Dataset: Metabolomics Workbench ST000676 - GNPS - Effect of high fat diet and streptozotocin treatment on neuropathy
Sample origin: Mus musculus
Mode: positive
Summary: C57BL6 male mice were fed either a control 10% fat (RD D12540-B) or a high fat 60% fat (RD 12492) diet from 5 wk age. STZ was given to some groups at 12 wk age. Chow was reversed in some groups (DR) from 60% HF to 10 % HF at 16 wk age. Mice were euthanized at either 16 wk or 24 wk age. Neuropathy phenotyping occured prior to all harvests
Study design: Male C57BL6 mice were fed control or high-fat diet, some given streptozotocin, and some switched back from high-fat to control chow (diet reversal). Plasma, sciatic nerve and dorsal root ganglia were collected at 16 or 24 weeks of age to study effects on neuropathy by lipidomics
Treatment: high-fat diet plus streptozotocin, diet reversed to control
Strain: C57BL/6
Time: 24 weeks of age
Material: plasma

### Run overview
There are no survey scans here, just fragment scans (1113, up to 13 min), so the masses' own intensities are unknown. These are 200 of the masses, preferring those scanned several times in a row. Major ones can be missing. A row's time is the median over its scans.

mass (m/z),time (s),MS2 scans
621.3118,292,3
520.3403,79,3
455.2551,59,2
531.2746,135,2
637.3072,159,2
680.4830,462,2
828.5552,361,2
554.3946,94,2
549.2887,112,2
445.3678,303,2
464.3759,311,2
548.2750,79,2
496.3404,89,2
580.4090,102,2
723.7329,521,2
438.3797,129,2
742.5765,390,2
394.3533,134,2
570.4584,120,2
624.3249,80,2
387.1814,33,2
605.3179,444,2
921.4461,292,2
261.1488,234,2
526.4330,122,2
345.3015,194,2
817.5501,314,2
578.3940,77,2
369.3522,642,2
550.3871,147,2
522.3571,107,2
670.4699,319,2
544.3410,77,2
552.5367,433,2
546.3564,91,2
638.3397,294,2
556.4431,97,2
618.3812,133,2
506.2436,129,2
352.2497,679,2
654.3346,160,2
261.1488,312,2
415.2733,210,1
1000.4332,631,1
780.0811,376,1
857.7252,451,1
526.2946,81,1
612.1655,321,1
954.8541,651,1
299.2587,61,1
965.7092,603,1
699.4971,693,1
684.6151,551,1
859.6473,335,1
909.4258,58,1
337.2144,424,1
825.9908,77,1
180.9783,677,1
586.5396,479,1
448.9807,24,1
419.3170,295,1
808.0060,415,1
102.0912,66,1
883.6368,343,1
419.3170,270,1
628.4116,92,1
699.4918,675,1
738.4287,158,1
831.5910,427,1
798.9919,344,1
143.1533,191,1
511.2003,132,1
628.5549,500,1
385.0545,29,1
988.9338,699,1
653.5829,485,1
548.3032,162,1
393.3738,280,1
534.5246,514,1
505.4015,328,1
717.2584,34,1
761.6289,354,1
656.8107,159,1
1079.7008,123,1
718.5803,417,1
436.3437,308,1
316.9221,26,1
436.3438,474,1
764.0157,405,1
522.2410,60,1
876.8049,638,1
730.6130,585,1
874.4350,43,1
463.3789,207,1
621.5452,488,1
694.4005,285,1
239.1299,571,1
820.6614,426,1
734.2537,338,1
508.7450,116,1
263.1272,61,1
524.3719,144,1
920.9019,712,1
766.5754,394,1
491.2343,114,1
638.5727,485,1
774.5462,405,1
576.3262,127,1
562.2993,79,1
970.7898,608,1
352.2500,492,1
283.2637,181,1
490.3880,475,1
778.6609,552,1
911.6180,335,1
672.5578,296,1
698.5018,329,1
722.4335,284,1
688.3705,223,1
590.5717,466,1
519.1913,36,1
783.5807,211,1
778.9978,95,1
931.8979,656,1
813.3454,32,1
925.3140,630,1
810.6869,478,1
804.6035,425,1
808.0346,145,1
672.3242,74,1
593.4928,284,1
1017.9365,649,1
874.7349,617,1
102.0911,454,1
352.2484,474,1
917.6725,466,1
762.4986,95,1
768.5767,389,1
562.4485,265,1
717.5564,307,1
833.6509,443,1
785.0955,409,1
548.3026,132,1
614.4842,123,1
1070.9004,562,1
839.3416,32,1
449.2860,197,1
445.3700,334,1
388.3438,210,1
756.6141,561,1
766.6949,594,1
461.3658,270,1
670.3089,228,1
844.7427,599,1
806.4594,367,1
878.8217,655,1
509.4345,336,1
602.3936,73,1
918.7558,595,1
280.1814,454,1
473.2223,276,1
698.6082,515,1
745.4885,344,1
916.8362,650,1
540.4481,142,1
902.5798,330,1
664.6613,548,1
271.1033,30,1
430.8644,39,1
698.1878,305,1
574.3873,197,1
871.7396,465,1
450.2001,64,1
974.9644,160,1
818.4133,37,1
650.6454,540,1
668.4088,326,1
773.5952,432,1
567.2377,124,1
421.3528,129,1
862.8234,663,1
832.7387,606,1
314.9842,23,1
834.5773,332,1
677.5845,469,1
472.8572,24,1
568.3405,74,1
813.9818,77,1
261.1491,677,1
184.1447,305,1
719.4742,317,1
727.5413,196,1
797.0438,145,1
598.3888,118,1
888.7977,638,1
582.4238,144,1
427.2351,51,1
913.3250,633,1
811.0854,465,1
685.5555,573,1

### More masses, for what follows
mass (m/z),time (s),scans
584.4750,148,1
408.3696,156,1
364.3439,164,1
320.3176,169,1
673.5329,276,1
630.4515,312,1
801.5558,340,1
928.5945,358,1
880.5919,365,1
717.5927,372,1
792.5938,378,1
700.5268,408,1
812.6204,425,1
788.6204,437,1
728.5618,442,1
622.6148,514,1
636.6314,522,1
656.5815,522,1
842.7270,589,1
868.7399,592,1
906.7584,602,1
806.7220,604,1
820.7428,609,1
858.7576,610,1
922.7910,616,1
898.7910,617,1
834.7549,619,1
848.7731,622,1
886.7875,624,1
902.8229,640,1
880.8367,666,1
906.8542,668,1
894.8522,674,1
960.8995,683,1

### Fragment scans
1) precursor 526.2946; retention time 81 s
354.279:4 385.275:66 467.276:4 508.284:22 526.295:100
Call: Level 3: LPE 22:6 | C27H44NO7P | [M+H]+. Double-bond position and branching are not determined.
Peaks: 385.275 C25H37O3+; 508.284 C27H43NO6P+ (loss of H2O); 526.295 precursor

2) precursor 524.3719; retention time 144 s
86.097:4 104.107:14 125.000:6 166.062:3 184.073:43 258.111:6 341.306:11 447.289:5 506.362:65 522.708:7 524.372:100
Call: Level 3: LPC 18:0 | C26H54NO7P | [M+H]+.
Peaks: 86.097 C5H12N+; 104.107 C5H14NO+; 125.000 C2H6O4P+; 166.062 C5H13NO3P+; 184.073 C5H15NO4P+; 341.306 C21H41O3+; 447.289 C23H44O6P+; 506.362 C26H53NO6P+ (loss of H2O); 524.372 precursor

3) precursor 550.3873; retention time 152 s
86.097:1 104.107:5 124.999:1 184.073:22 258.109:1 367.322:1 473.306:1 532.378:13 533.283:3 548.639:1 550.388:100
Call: [M+H]+ of LPC 20:1, C28H56NO7P (rule-based lipid annotation).
Peaks: 104.107 C5H14NO+; 124.999 C2H6O4P+; 184.073 C5H15NO4P+; 367.322 C23H43O3+; 532.378 C28H55NO6P+ (loss of H2O); 550.388 precursor

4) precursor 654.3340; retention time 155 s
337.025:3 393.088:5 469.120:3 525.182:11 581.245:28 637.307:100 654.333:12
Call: Tentatively CC(C)(C)c1ccc(OP2(=O)OCC3(CO2)COP(=O)(Oc2ccc(C(C)(C)C)cc2C(C)(C)C)OC3)c(C(C)(C)C)c1 (C33H50O8P2, [M+NH4]+).
Peaks: 525.182 C25H35O8P2+; 581.245 C29H43O8P2+ (loss of C4H11N); 637.307 C33H51O8P2+ (loss of NH3); 654.333 precursor
Ranked candidates for C33H50O8P2 [M+NH4]+: 0.63 CC(C)(C)c1ccc(OP2(=O)OCC3(CO2)COP(=O)(Oc2ccc(C(C)(C)C)cc2C(C)(C)C)OC3)c(C(C)(C)C)c1; 0.37 other

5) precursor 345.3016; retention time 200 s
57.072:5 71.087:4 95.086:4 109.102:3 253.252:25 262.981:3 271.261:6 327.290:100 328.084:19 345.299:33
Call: A weak lead: MG 17:0, C20H40O4, [M+H]+.
Peaks: 253.252 C17H33O+ (loss of C3H8O3); 271.261 C17H35O2+ (loss of C3H6O2); 327.290 C20H39O3+ (loss of H2O); 345.299 precursor

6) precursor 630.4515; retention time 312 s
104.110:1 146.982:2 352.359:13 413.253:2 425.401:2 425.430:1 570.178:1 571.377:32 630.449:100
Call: Likely the lipid LPC 24:0 (C32H66NO7P, [M+Na]+). Another ion of the same compound would help confirm this.
Peaks: 146.982 C2H5NaO4P+; 352.359 C23H46NO+; 571.377 C29H57NaO7P+ (loss of C3H9N); 630.449 precursor

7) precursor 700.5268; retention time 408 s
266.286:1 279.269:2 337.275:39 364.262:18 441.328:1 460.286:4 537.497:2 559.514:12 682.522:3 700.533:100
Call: A weak lead: PE O-34:3, C39H74NO7P, [M+H]+.
Peaks: 279.269 C19H35O+; 337.275 C21H37O3+; 682.522 C39H73NO6P+ (loss of H2O); 700.533 precursor

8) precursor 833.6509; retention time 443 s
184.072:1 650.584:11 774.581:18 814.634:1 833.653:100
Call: [M+Na]+ of SM 42:3;O2, C47H91N2O6P.
Peaks: 774.581 C44H82NNaO6P+ (loss of C3H9N); 833.653 precursor

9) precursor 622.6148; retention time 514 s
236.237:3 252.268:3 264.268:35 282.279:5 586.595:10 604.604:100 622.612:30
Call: Fragments are those of a ceramide. Mass fits Cer 18:1;O2/22:0, C40H79NO3, as [M+H]+.
Peaks: 264.268 C18H34N+; 282.279 C18H36NO+; 586.595 C40H76NO+ (loss of 2 H2O); 604.604 C40H78NO2+ (loss of H2O); 622.612 precursor

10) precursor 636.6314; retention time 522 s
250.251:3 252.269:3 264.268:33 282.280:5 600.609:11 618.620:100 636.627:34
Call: Fragments are those of a ceramide. Mass fits Cer 18:1;O2/23:0, C41H81NO3, as [M+H]+.
Peaks: 264.268 C18H34N+; 282.280 C18H36NO+; 600.609 C41H78NO+ (loss of 2 H2O); 618.620 C41H80NO2+ (loss of H2O); 636.627 precursor

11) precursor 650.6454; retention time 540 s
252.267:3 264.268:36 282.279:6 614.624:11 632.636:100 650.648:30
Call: Cer 18:1;O2/24:0, C42H83NO3, [M+H]+; ceramide by its class-specific fragments.
Peaks: 264.268 C18H34N+; 282.279 C18H36NO+; 614.624 C42H80NO+ (loss of 2 H2O); 632.636 C42H82NO2+ (loss of H2O); 650.648 precursor

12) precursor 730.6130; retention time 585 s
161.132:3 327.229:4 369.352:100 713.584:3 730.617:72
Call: Likely the lipid CE 22:6;O (C49H76O3, [M+NH4]+).
Peaks: 327.229 C22H31O2+; 369.352 C27H45+; 730.617 precursor

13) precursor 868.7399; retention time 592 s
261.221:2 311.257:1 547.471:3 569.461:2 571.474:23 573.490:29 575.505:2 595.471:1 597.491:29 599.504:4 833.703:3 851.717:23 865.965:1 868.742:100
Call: [M+NH4]+ of TG 52:6, C55H94O6 (rule-based lipid annotation).
Peaks: 261.221 C18H29O+; 547.471 C35H63O4+; 571.474 C37H63O4+; 573.490 C37H65O4+; 597.491 C39H65O4+; 599.504 C39H67O4+; 833.703 C55H93O5+ (loss of H2O + NH3); 851.717 C55H95O6+ (loss of NH3); 868.742 precursor

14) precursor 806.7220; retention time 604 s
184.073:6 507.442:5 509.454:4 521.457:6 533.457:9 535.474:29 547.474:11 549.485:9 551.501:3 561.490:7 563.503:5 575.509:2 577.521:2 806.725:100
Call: [M+NH4]+ of TG 47:2, C50H92O6 (rule-based lipid annotation).
Peaks: 507.442 C32H59O4+; 509.454 C32H61O4+; 521.457 C33H61O4+; 533.457 C34H61O4+; 535.474 C34H63O4+; 547.474 C35H63O4+; 549.485 C35H65O4+; 551.501 C35H67O4+; 561.490 C36H65O4+; 563.503 C36H67O4+; 577.521 C37H69O4+; 806.725 precursor

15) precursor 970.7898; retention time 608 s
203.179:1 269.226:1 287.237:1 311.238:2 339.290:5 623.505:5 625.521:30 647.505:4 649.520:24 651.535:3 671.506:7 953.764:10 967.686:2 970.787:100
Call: Level 3: TG 60:11 | C63H100O6 | [M+NH4]+.
Peaks: 203.179 C15H23+; 269.226 C20H29+; 311.238 C22H31O+; 339.290 C21H39O3+; 623.505 C41H67O4+; 625.521 C41H69O4+; 647.505 C43H67O4+; 649.520 C43H69O4+; 651.535 C43H71O4+; 671.506 C45H67O4+; 953.764 C63H101O6+ (loss of NH3); 970.787 precursor

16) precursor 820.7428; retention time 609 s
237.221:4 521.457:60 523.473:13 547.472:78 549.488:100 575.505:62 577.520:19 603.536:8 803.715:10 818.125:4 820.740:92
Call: Level 3: TG 48:2 | C51H94O6 | [M+NH4]+.
Peaks: 521.457 C33H61O4+; 523.473 C33H63O4+; 547.472 C35H63O4+; 549.488 C35H65O4+; 575.505 C37H67O4+; 577.520 C37H69O4+; 603.536 C39H71O4+; 803.715 C51H95O6+ (loss of NH3); 820.740 precursor

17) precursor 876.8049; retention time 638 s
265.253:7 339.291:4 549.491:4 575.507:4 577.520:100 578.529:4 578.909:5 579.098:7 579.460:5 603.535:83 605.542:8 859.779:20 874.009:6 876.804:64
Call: [M+NH4]+ of TG 52:2, C55H102O6 (rule-based lipid annotation).
Peaks: 265.253 C18H33O+; 577.520 C37H69O4+; 579.460 C35H63O6+; 603.535 C39H71O4+; 859.779 C55H103O6+ (loss of NH3); 876.804 precursor

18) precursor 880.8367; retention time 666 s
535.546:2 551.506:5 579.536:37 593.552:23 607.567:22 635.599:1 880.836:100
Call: Lipid: TG 52:0 (C55H106O6, [M+NH4]+).
Peaks: 535.546 C36H71O2+; 551.506 C35H67O4+; 579.536 C37H71O4+; 593.552 C38H73O4+; 607.567 C39H75O4+; 880.836 precursor

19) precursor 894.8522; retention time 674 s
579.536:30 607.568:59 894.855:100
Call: triacylglycerol; TG 53:0; C56H108O6; [M+NH4]+.
Peaks: 579.536 C37H71O4+; 607.568 C39H75O4+; 894.855 precursor

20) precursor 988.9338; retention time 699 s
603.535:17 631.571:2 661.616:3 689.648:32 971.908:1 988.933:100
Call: triacylglycerol; TG 60:2; C63H118O6; [M+NH4]+.
Peaks: 603.535 C39H71O4+; 631.571 C41H75O4+; 661.616 C43H81O4+; 689.648 C45H85O4+; 988.933 precursor

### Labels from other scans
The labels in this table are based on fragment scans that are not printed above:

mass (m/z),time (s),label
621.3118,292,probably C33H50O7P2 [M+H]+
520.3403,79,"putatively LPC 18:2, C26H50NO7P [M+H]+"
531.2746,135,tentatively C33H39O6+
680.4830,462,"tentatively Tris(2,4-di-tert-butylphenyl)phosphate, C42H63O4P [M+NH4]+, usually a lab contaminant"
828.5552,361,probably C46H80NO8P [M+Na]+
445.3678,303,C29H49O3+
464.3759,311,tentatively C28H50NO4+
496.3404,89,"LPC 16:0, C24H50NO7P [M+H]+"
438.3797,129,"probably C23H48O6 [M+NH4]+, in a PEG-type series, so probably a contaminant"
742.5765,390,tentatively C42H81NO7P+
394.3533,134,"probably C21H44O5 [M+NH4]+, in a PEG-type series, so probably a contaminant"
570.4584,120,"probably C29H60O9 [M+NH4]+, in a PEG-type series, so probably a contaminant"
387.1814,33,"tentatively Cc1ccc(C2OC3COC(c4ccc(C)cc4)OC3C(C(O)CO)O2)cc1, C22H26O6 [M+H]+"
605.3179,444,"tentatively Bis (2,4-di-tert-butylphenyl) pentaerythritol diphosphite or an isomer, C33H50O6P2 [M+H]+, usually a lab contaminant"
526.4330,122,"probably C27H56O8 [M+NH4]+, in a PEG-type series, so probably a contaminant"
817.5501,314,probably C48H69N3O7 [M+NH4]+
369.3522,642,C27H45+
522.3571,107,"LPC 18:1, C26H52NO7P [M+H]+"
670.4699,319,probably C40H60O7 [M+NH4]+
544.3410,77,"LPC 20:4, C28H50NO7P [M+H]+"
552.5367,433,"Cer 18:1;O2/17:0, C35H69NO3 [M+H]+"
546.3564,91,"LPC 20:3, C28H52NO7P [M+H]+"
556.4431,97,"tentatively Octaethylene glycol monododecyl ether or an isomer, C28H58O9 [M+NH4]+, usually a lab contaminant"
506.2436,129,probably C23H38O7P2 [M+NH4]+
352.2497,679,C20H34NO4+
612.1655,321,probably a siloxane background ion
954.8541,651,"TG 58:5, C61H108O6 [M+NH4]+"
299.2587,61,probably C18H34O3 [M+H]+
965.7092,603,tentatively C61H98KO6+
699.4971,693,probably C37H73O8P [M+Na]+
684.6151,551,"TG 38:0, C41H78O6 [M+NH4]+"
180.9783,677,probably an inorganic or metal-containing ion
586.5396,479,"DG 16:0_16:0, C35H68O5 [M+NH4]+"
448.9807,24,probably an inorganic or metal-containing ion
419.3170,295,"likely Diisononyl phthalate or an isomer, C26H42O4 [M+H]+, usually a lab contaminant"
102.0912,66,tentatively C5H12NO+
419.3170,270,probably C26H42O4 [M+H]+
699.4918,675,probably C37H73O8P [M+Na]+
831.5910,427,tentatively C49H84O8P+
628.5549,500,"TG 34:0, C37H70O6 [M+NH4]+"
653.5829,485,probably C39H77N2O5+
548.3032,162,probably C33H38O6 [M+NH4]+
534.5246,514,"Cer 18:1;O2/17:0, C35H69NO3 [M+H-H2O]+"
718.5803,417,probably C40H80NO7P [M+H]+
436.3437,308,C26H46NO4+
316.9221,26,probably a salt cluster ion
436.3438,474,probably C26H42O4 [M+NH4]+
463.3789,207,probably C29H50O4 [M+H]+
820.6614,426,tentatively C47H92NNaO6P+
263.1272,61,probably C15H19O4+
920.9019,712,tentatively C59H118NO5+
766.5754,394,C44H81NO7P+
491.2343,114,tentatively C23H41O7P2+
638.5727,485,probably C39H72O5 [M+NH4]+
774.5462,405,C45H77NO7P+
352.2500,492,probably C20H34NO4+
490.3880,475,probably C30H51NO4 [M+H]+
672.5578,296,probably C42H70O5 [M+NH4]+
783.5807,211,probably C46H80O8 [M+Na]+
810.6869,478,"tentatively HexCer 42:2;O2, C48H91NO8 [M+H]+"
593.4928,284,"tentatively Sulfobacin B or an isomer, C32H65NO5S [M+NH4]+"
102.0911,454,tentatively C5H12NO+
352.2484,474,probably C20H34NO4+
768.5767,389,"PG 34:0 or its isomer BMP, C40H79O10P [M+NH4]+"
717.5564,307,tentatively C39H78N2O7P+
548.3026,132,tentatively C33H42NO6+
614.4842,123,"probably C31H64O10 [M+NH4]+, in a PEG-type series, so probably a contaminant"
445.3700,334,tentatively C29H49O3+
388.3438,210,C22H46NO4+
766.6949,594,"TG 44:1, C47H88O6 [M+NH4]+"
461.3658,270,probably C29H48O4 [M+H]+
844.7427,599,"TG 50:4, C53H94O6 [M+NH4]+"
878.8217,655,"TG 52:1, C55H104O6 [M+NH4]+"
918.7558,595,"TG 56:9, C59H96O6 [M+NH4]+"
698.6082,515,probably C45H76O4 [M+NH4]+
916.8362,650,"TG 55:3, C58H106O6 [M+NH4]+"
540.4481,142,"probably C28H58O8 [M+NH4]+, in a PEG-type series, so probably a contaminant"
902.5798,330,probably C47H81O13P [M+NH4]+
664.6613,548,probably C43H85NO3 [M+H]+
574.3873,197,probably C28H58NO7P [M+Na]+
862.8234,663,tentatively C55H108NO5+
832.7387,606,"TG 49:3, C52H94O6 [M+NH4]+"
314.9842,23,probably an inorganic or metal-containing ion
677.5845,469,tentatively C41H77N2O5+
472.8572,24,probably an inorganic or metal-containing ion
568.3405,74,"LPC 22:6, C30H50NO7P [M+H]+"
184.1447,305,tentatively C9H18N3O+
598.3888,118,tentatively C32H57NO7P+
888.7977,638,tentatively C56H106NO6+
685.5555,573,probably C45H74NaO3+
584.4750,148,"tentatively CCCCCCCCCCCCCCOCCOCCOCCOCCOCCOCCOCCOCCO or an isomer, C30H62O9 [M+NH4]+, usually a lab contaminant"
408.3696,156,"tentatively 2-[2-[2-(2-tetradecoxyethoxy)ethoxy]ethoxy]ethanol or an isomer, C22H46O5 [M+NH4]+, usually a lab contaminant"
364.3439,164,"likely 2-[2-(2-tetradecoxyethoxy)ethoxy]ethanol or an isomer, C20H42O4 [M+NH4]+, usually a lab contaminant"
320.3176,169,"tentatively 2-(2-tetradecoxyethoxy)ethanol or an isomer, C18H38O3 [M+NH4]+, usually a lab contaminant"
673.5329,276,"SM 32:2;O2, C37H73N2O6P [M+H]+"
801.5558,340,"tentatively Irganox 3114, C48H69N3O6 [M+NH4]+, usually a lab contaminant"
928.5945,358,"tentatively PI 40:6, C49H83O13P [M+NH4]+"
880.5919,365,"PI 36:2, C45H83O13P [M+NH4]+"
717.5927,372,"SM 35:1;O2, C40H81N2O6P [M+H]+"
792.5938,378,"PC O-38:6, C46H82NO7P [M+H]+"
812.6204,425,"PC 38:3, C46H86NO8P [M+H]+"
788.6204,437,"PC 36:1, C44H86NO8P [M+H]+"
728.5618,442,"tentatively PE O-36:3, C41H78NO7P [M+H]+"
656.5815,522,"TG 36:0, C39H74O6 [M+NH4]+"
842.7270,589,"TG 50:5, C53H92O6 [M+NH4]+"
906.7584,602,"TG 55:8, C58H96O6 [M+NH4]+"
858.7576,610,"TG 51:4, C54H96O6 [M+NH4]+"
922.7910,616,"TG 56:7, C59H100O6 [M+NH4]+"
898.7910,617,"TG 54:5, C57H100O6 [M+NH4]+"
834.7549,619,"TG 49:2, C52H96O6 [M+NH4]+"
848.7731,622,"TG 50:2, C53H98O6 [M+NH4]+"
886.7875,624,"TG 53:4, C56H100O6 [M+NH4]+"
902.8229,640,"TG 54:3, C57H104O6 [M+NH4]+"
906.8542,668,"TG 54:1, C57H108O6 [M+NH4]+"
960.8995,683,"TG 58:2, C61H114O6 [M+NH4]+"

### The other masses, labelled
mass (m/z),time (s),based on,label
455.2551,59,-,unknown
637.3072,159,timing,"probably [M+H]+ of the molecule that gives 654.3346 (C33H50O8P2), usually a lab contaminant"
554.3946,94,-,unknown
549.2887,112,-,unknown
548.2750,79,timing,probably [M+Na]+ of the molecule that gives 526.2946 (LPE 22:6)
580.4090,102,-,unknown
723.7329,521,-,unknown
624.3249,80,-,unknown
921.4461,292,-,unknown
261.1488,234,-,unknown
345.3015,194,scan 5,"tentatively MG 17:0, C20H40O4 [M+H]+"
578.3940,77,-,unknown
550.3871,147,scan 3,"LPC 20:1, C28H56NO7P [M+H]+"
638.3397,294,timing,probably [M+NH4]+ of the molecule that gives 621.3118 (C33H50O7P2)
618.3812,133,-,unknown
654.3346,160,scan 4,"tentatively CC(C)(C)c1ccc(OP2(=O)OCC3(CO2)COP(=O)(Oc2ccc(C(C)(C)C)cc2C(C)(C)C)OC3)c(C(C)(C)C)c1, C33H50O8P2 [M+NH4]+, usually a lab contaminant"
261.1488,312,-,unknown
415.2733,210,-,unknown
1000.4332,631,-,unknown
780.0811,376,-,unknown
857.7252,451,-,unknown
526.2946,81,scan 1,"LPE 22:6, C27H44NO7P [M+H]+"
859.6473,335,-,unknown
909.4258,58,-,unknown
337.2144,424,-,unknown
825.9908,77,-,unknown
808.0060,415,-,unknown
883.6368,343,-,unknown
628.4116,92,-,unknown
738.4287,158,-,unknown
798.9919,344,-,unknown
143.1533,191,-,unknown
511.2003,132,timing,probably [M+Na]+ of the molecule that gives 506.2436 (C23H38O7P2)
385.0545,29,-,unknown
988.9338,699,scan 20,"TG 60:2, C63H118O6 [M+NH4]+"
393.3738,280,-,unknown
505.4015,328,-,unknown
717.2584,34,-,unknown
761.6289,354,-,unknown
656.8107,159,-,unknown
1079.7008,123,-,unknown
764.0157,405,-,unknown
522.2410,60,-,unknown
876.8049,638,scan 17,"TG 52:2, C55H102O6 [M+NH4]+"
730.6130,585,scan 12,"likely CE 22:6;O, C49H76O3 [M+NH4]+"
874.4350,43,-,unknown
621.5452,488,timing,probably [M+H]+ of the molecule that gives 638.5727 (C39H72O5)
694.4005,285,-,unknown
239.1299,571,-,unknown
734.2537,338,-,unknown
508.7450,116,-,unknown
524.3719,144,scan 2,"LPC 18:0, C26H54NO7P [M+H]+"
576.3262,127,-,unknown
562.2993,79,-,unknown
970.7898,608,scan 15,"TG 60:11, C63H100O6 [M+NH4]+"
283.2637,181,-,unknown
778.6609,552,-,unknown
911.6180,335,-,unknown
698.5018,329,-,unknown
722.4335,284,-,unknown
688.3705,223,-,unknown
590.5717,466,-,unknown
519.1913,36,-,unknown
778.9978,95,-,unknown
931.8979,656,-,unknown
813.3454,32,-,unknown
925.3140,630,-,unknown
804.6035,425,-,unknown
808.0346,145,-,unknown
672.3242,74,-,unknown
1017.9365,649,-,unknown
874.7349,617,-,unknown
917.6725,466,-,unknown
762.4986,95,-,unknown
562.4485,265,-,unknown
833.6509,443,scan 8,"SM 42:3;O2, C47H91N2O6P [M+Na]+"
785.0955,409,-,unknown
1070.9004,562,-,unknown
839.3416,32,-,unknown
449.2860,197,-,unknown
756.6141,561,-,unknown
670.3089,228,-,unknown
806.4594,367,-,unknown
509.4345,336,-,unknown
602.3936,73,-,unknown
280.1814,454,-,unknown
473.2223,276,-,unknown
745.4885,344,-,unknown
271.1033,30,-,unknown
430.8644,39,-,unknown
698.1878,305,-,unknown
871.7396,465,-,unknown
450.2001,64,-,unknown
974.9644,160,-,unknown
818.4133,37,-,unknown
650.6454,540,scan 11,"Cer 18:1;O2/24:0, C42H83NO3 [M+H]+"
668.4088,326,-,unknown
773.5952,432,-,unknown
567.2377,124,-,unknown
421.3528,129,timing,"probably [M+H]+ of the molecule that gives 438.3797 (C23H48O6), in a PEG-type series, so probably a contaminant"
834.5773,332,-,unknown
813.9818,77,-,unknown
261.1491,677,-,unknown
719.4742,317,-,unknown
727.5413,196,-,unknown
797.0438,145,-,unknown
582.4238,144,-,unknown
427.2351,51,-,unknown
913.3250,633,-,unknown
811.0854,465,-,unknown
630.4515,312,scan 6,"likely LPC 24:0, C32H66NO7P [M+Na]+"
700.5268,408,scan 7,"tentatively PE O-34:3, C39H74NO7P [M+H]+"
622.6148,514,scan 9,"Cer 18:1;O2/22:0, C40H79NO3 [M+H]+"
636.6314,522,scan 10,"Cer 18:1;O2/23:0, C41H81NO3 [M+H]+"
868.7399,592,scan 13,"TG 52:6, C55H94O6 [M+NH4]+"
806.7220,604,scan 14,"TG 47:2, C50H92O6 [M+NH4]+"
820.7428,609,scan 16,"TG 48:2, C51H94O6 [M+NH4]+"
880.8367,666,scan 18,"TG 52:0, C55H106O6 [M+NH4]+"
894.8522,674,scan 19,"TG 53:0, C56H108O6 [M+NH4]+"

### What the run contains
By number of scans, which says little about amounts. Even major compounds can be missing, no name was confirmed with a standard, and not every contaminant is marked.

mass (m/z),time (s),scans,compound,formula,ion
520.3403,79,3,putatively LPC 18:2,C26H50NO7P,[M+H]+
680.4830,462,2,"tentatively Tris(2,4-di-tert-butylphenyl)phosphate, usually a lab contaminant",C42H63O4P,[M+NH4]+
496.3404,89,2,LPC 16:0,C24H50NO7P,[M+H]+
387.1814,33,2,tentatively Cc1ccc(C2OC3COC(c4ccc(C)cc4)OC3C(C(O)CO)O2)cc1,C22H26O6,[M+H]+
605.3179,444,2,"tentatively Bis (2,4-di-tert-butylphenyl) pentaerythritol diphosphite or an isomer, usually a lab contaminant",C33H50O6P2,[M+H]+
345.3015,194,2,tentatively MG 17:0,C20H40O4,[M+H]+
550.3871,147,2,LPC 20:1,C28H56NO7P,[M+H]+
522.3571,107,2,LPC 18:1,C26H52NO7P,[M+H]+
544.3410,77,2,LPC 20:4,C28H50NO7P,[M+H]+
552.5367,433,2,Cer 18:1;O2/17:0,C35H69NO3,[M+H]+
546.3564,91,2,LPC 20:3,C28H52NO7P,[M+H]+
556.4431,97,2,"tentatively Octaethylene glycol monododecyl ether or an isomer, usually a lab contaminant",C28H58O9,[M+NH4]+
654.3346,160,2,"tentatively CC(C)(C)c1ccc(OP2(=O)OCC3(CO2)COP(=O)(Oc2ccc(C(C)(C)C)cc2C(C)(C)C)OC3)c(C(C)(C)C)c1, usually a lab contaminant",C33H50O8P2,[M+NH4]+
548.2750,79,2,LPE 22:6,C27H44NO7P,probably [M+Na]+
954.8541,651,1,TG 58:5,C61H108O6,[M+NH4]+
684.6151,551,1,TG 38:0,C41H78O6,[M+NH4]+
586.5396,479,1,DG 16:0_16:0,C35H68O5,[M+NH4]+
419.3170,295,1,"likely Diisononyl phthalate or an isomer, usually a lab contaminant",C26H42O4,[M+H]+
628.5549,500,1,TG 34:0,C37H70O6,[M+NH4]+
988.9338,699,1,TG 60:2,C63H118O6,[M+NH4]+
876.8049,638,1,TG 52:2,C55H102O6,[M+NH4]+
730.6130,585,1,likely CE 22:6;O,C49H76O3,[M+NH4]+
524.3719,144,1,LPC 18:0,C26H54NO7P,[M+H]+
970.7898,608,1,TG 60:11,C63H100O6,[M+NH4]+
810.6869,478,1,tentatively HexCer 42:2;O2,C48H91NO8,[M+H]+
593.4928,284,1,tentatively Sulfobacin B or an isomer,C32H65NO5S,[M+NH4]+
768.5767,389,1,PG 34:0 or its isomer BMP,C40H79O10P,[M+NH4]+
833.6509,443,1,SM 42:3;O2,C47H91N2O6P,[M+Na]+
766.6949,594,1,TG 44:1,C47H88O6,[M+NH4]+
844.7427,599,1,TG 50:4,C53H94O6,[M+NH4]+
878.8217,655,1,TG 52:1,C55H104O6,[M+NH4]+
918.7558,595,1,TG 56:9,C59H96O6,[M+NH4]+
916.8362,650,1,TG 55:3,C58H106O6,[M+NH4]+
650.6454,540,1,Cer 18:1;O2/24:0,C42H83NO3,[M+H]+
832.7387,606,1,TG 49:3,C52H94O6,[M+NH4]+
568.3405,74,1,LPC 22:6,C30H50NO7P,[M+H]+
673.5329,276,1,SM 32:2;O2,C37H73N2O6P,[M+H]+
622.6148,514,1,Cer 18:1;O2/22:0,C40H79NO3,[M+H]+
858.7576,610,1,TG 51:4,C54H96O6,[M+NH4]+
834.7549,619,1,TG 49:2,C52H96O6,[M+NH4]+
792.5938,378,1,PC O-38:6,C46H82NO7P,[M+H]+
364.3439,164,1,"likely 2-[2-(2-tetradecoxyethoxy)ethoxy]ethanol or an isomer, usually a lab contaminant",C20H42O4,[M+NH4]+
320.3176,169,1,"tentatively 2-(2-tetradecoxyethoxy)ethanol or an isomer, usually a lab contaminant",C18H38O3,[M+NH4]+
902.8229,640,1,TG 54:3,C57H104O6,[M+NH4]+
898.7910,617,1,TG 54:5,C57H100O6,[M+NH4]+
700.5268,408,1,tentatively PE O-34:3,C39H74NO7P,[M+H]+
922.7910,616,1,TG 56:7,C59H100O6,[M+NH4]+
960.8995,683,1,TG 58:2,C61H114O6,[M+NH4]+
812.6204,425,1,PC 38:3,C46H86NO8P,[M+H]+
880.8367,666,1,TG 52:0,C55H106O6,[M+NH4]+
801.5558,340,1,"tentatively Irganox 3114, usually a lab contaminant",C48H69N3O6,[M+NH4]+
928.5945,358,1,tentatively PI 40:6,C49H83O13P,[M+NH4]+
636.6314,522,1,Cer 18:1;O2/23:0,C41H81NO3,[M+H]+
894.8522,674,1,TG 53:0,C56H108O6,[M+NH4]+
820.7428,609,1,TG 48:2,C51H94O6,[M+NH4]+
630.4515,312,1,likely LPC 24:0,C32H66NO7P,[M+Na]+
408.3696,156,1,"tentatively 2-[2-[2-(2-tetradecoxyethoxy)ethoxy]ethoxy]ethanol or an isomer, usually a lab contaminant",C22H46O5,[M+NH4]+
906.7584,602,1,TG 55:8,C58H96O6,[M+NH4]+
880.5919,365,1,PI 36:2,C45H83O13P,[M+NH4]+
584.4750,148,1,"tentatively CCCCCCCCCCCCCCOCCOCCOCCOCCOCCOCCOCCOCCO or an isomer, usually a lab contaminant",C30H62O9,[M+NH4]+
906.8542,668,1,TG 54:1,C57H108O6,[M+NH4]+
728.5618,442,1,tentatively PE O-36:3,C41H78NO7P,[M+H]+
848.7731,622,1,TG 50:2,C53H98O6,[M+NH4]+
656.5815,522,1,TG 36:0,C39H74O6,[M+NH4]+
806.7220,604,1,TG 47:2,C50H92O6,[M+NH4]+
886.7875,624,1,TG 53:4,C56H100O6,[M+NH4]+
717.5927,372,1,SM 35:1;O2,C40H81N2O6P,[M+H]+
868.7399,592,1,TG 52:6,C55H94O6,[M+NH4]+
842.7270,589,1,TG 50:5,C53H92O6,[M+NH4]+
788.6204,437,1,PC 36:1,C44H86NO8P,[M+H]+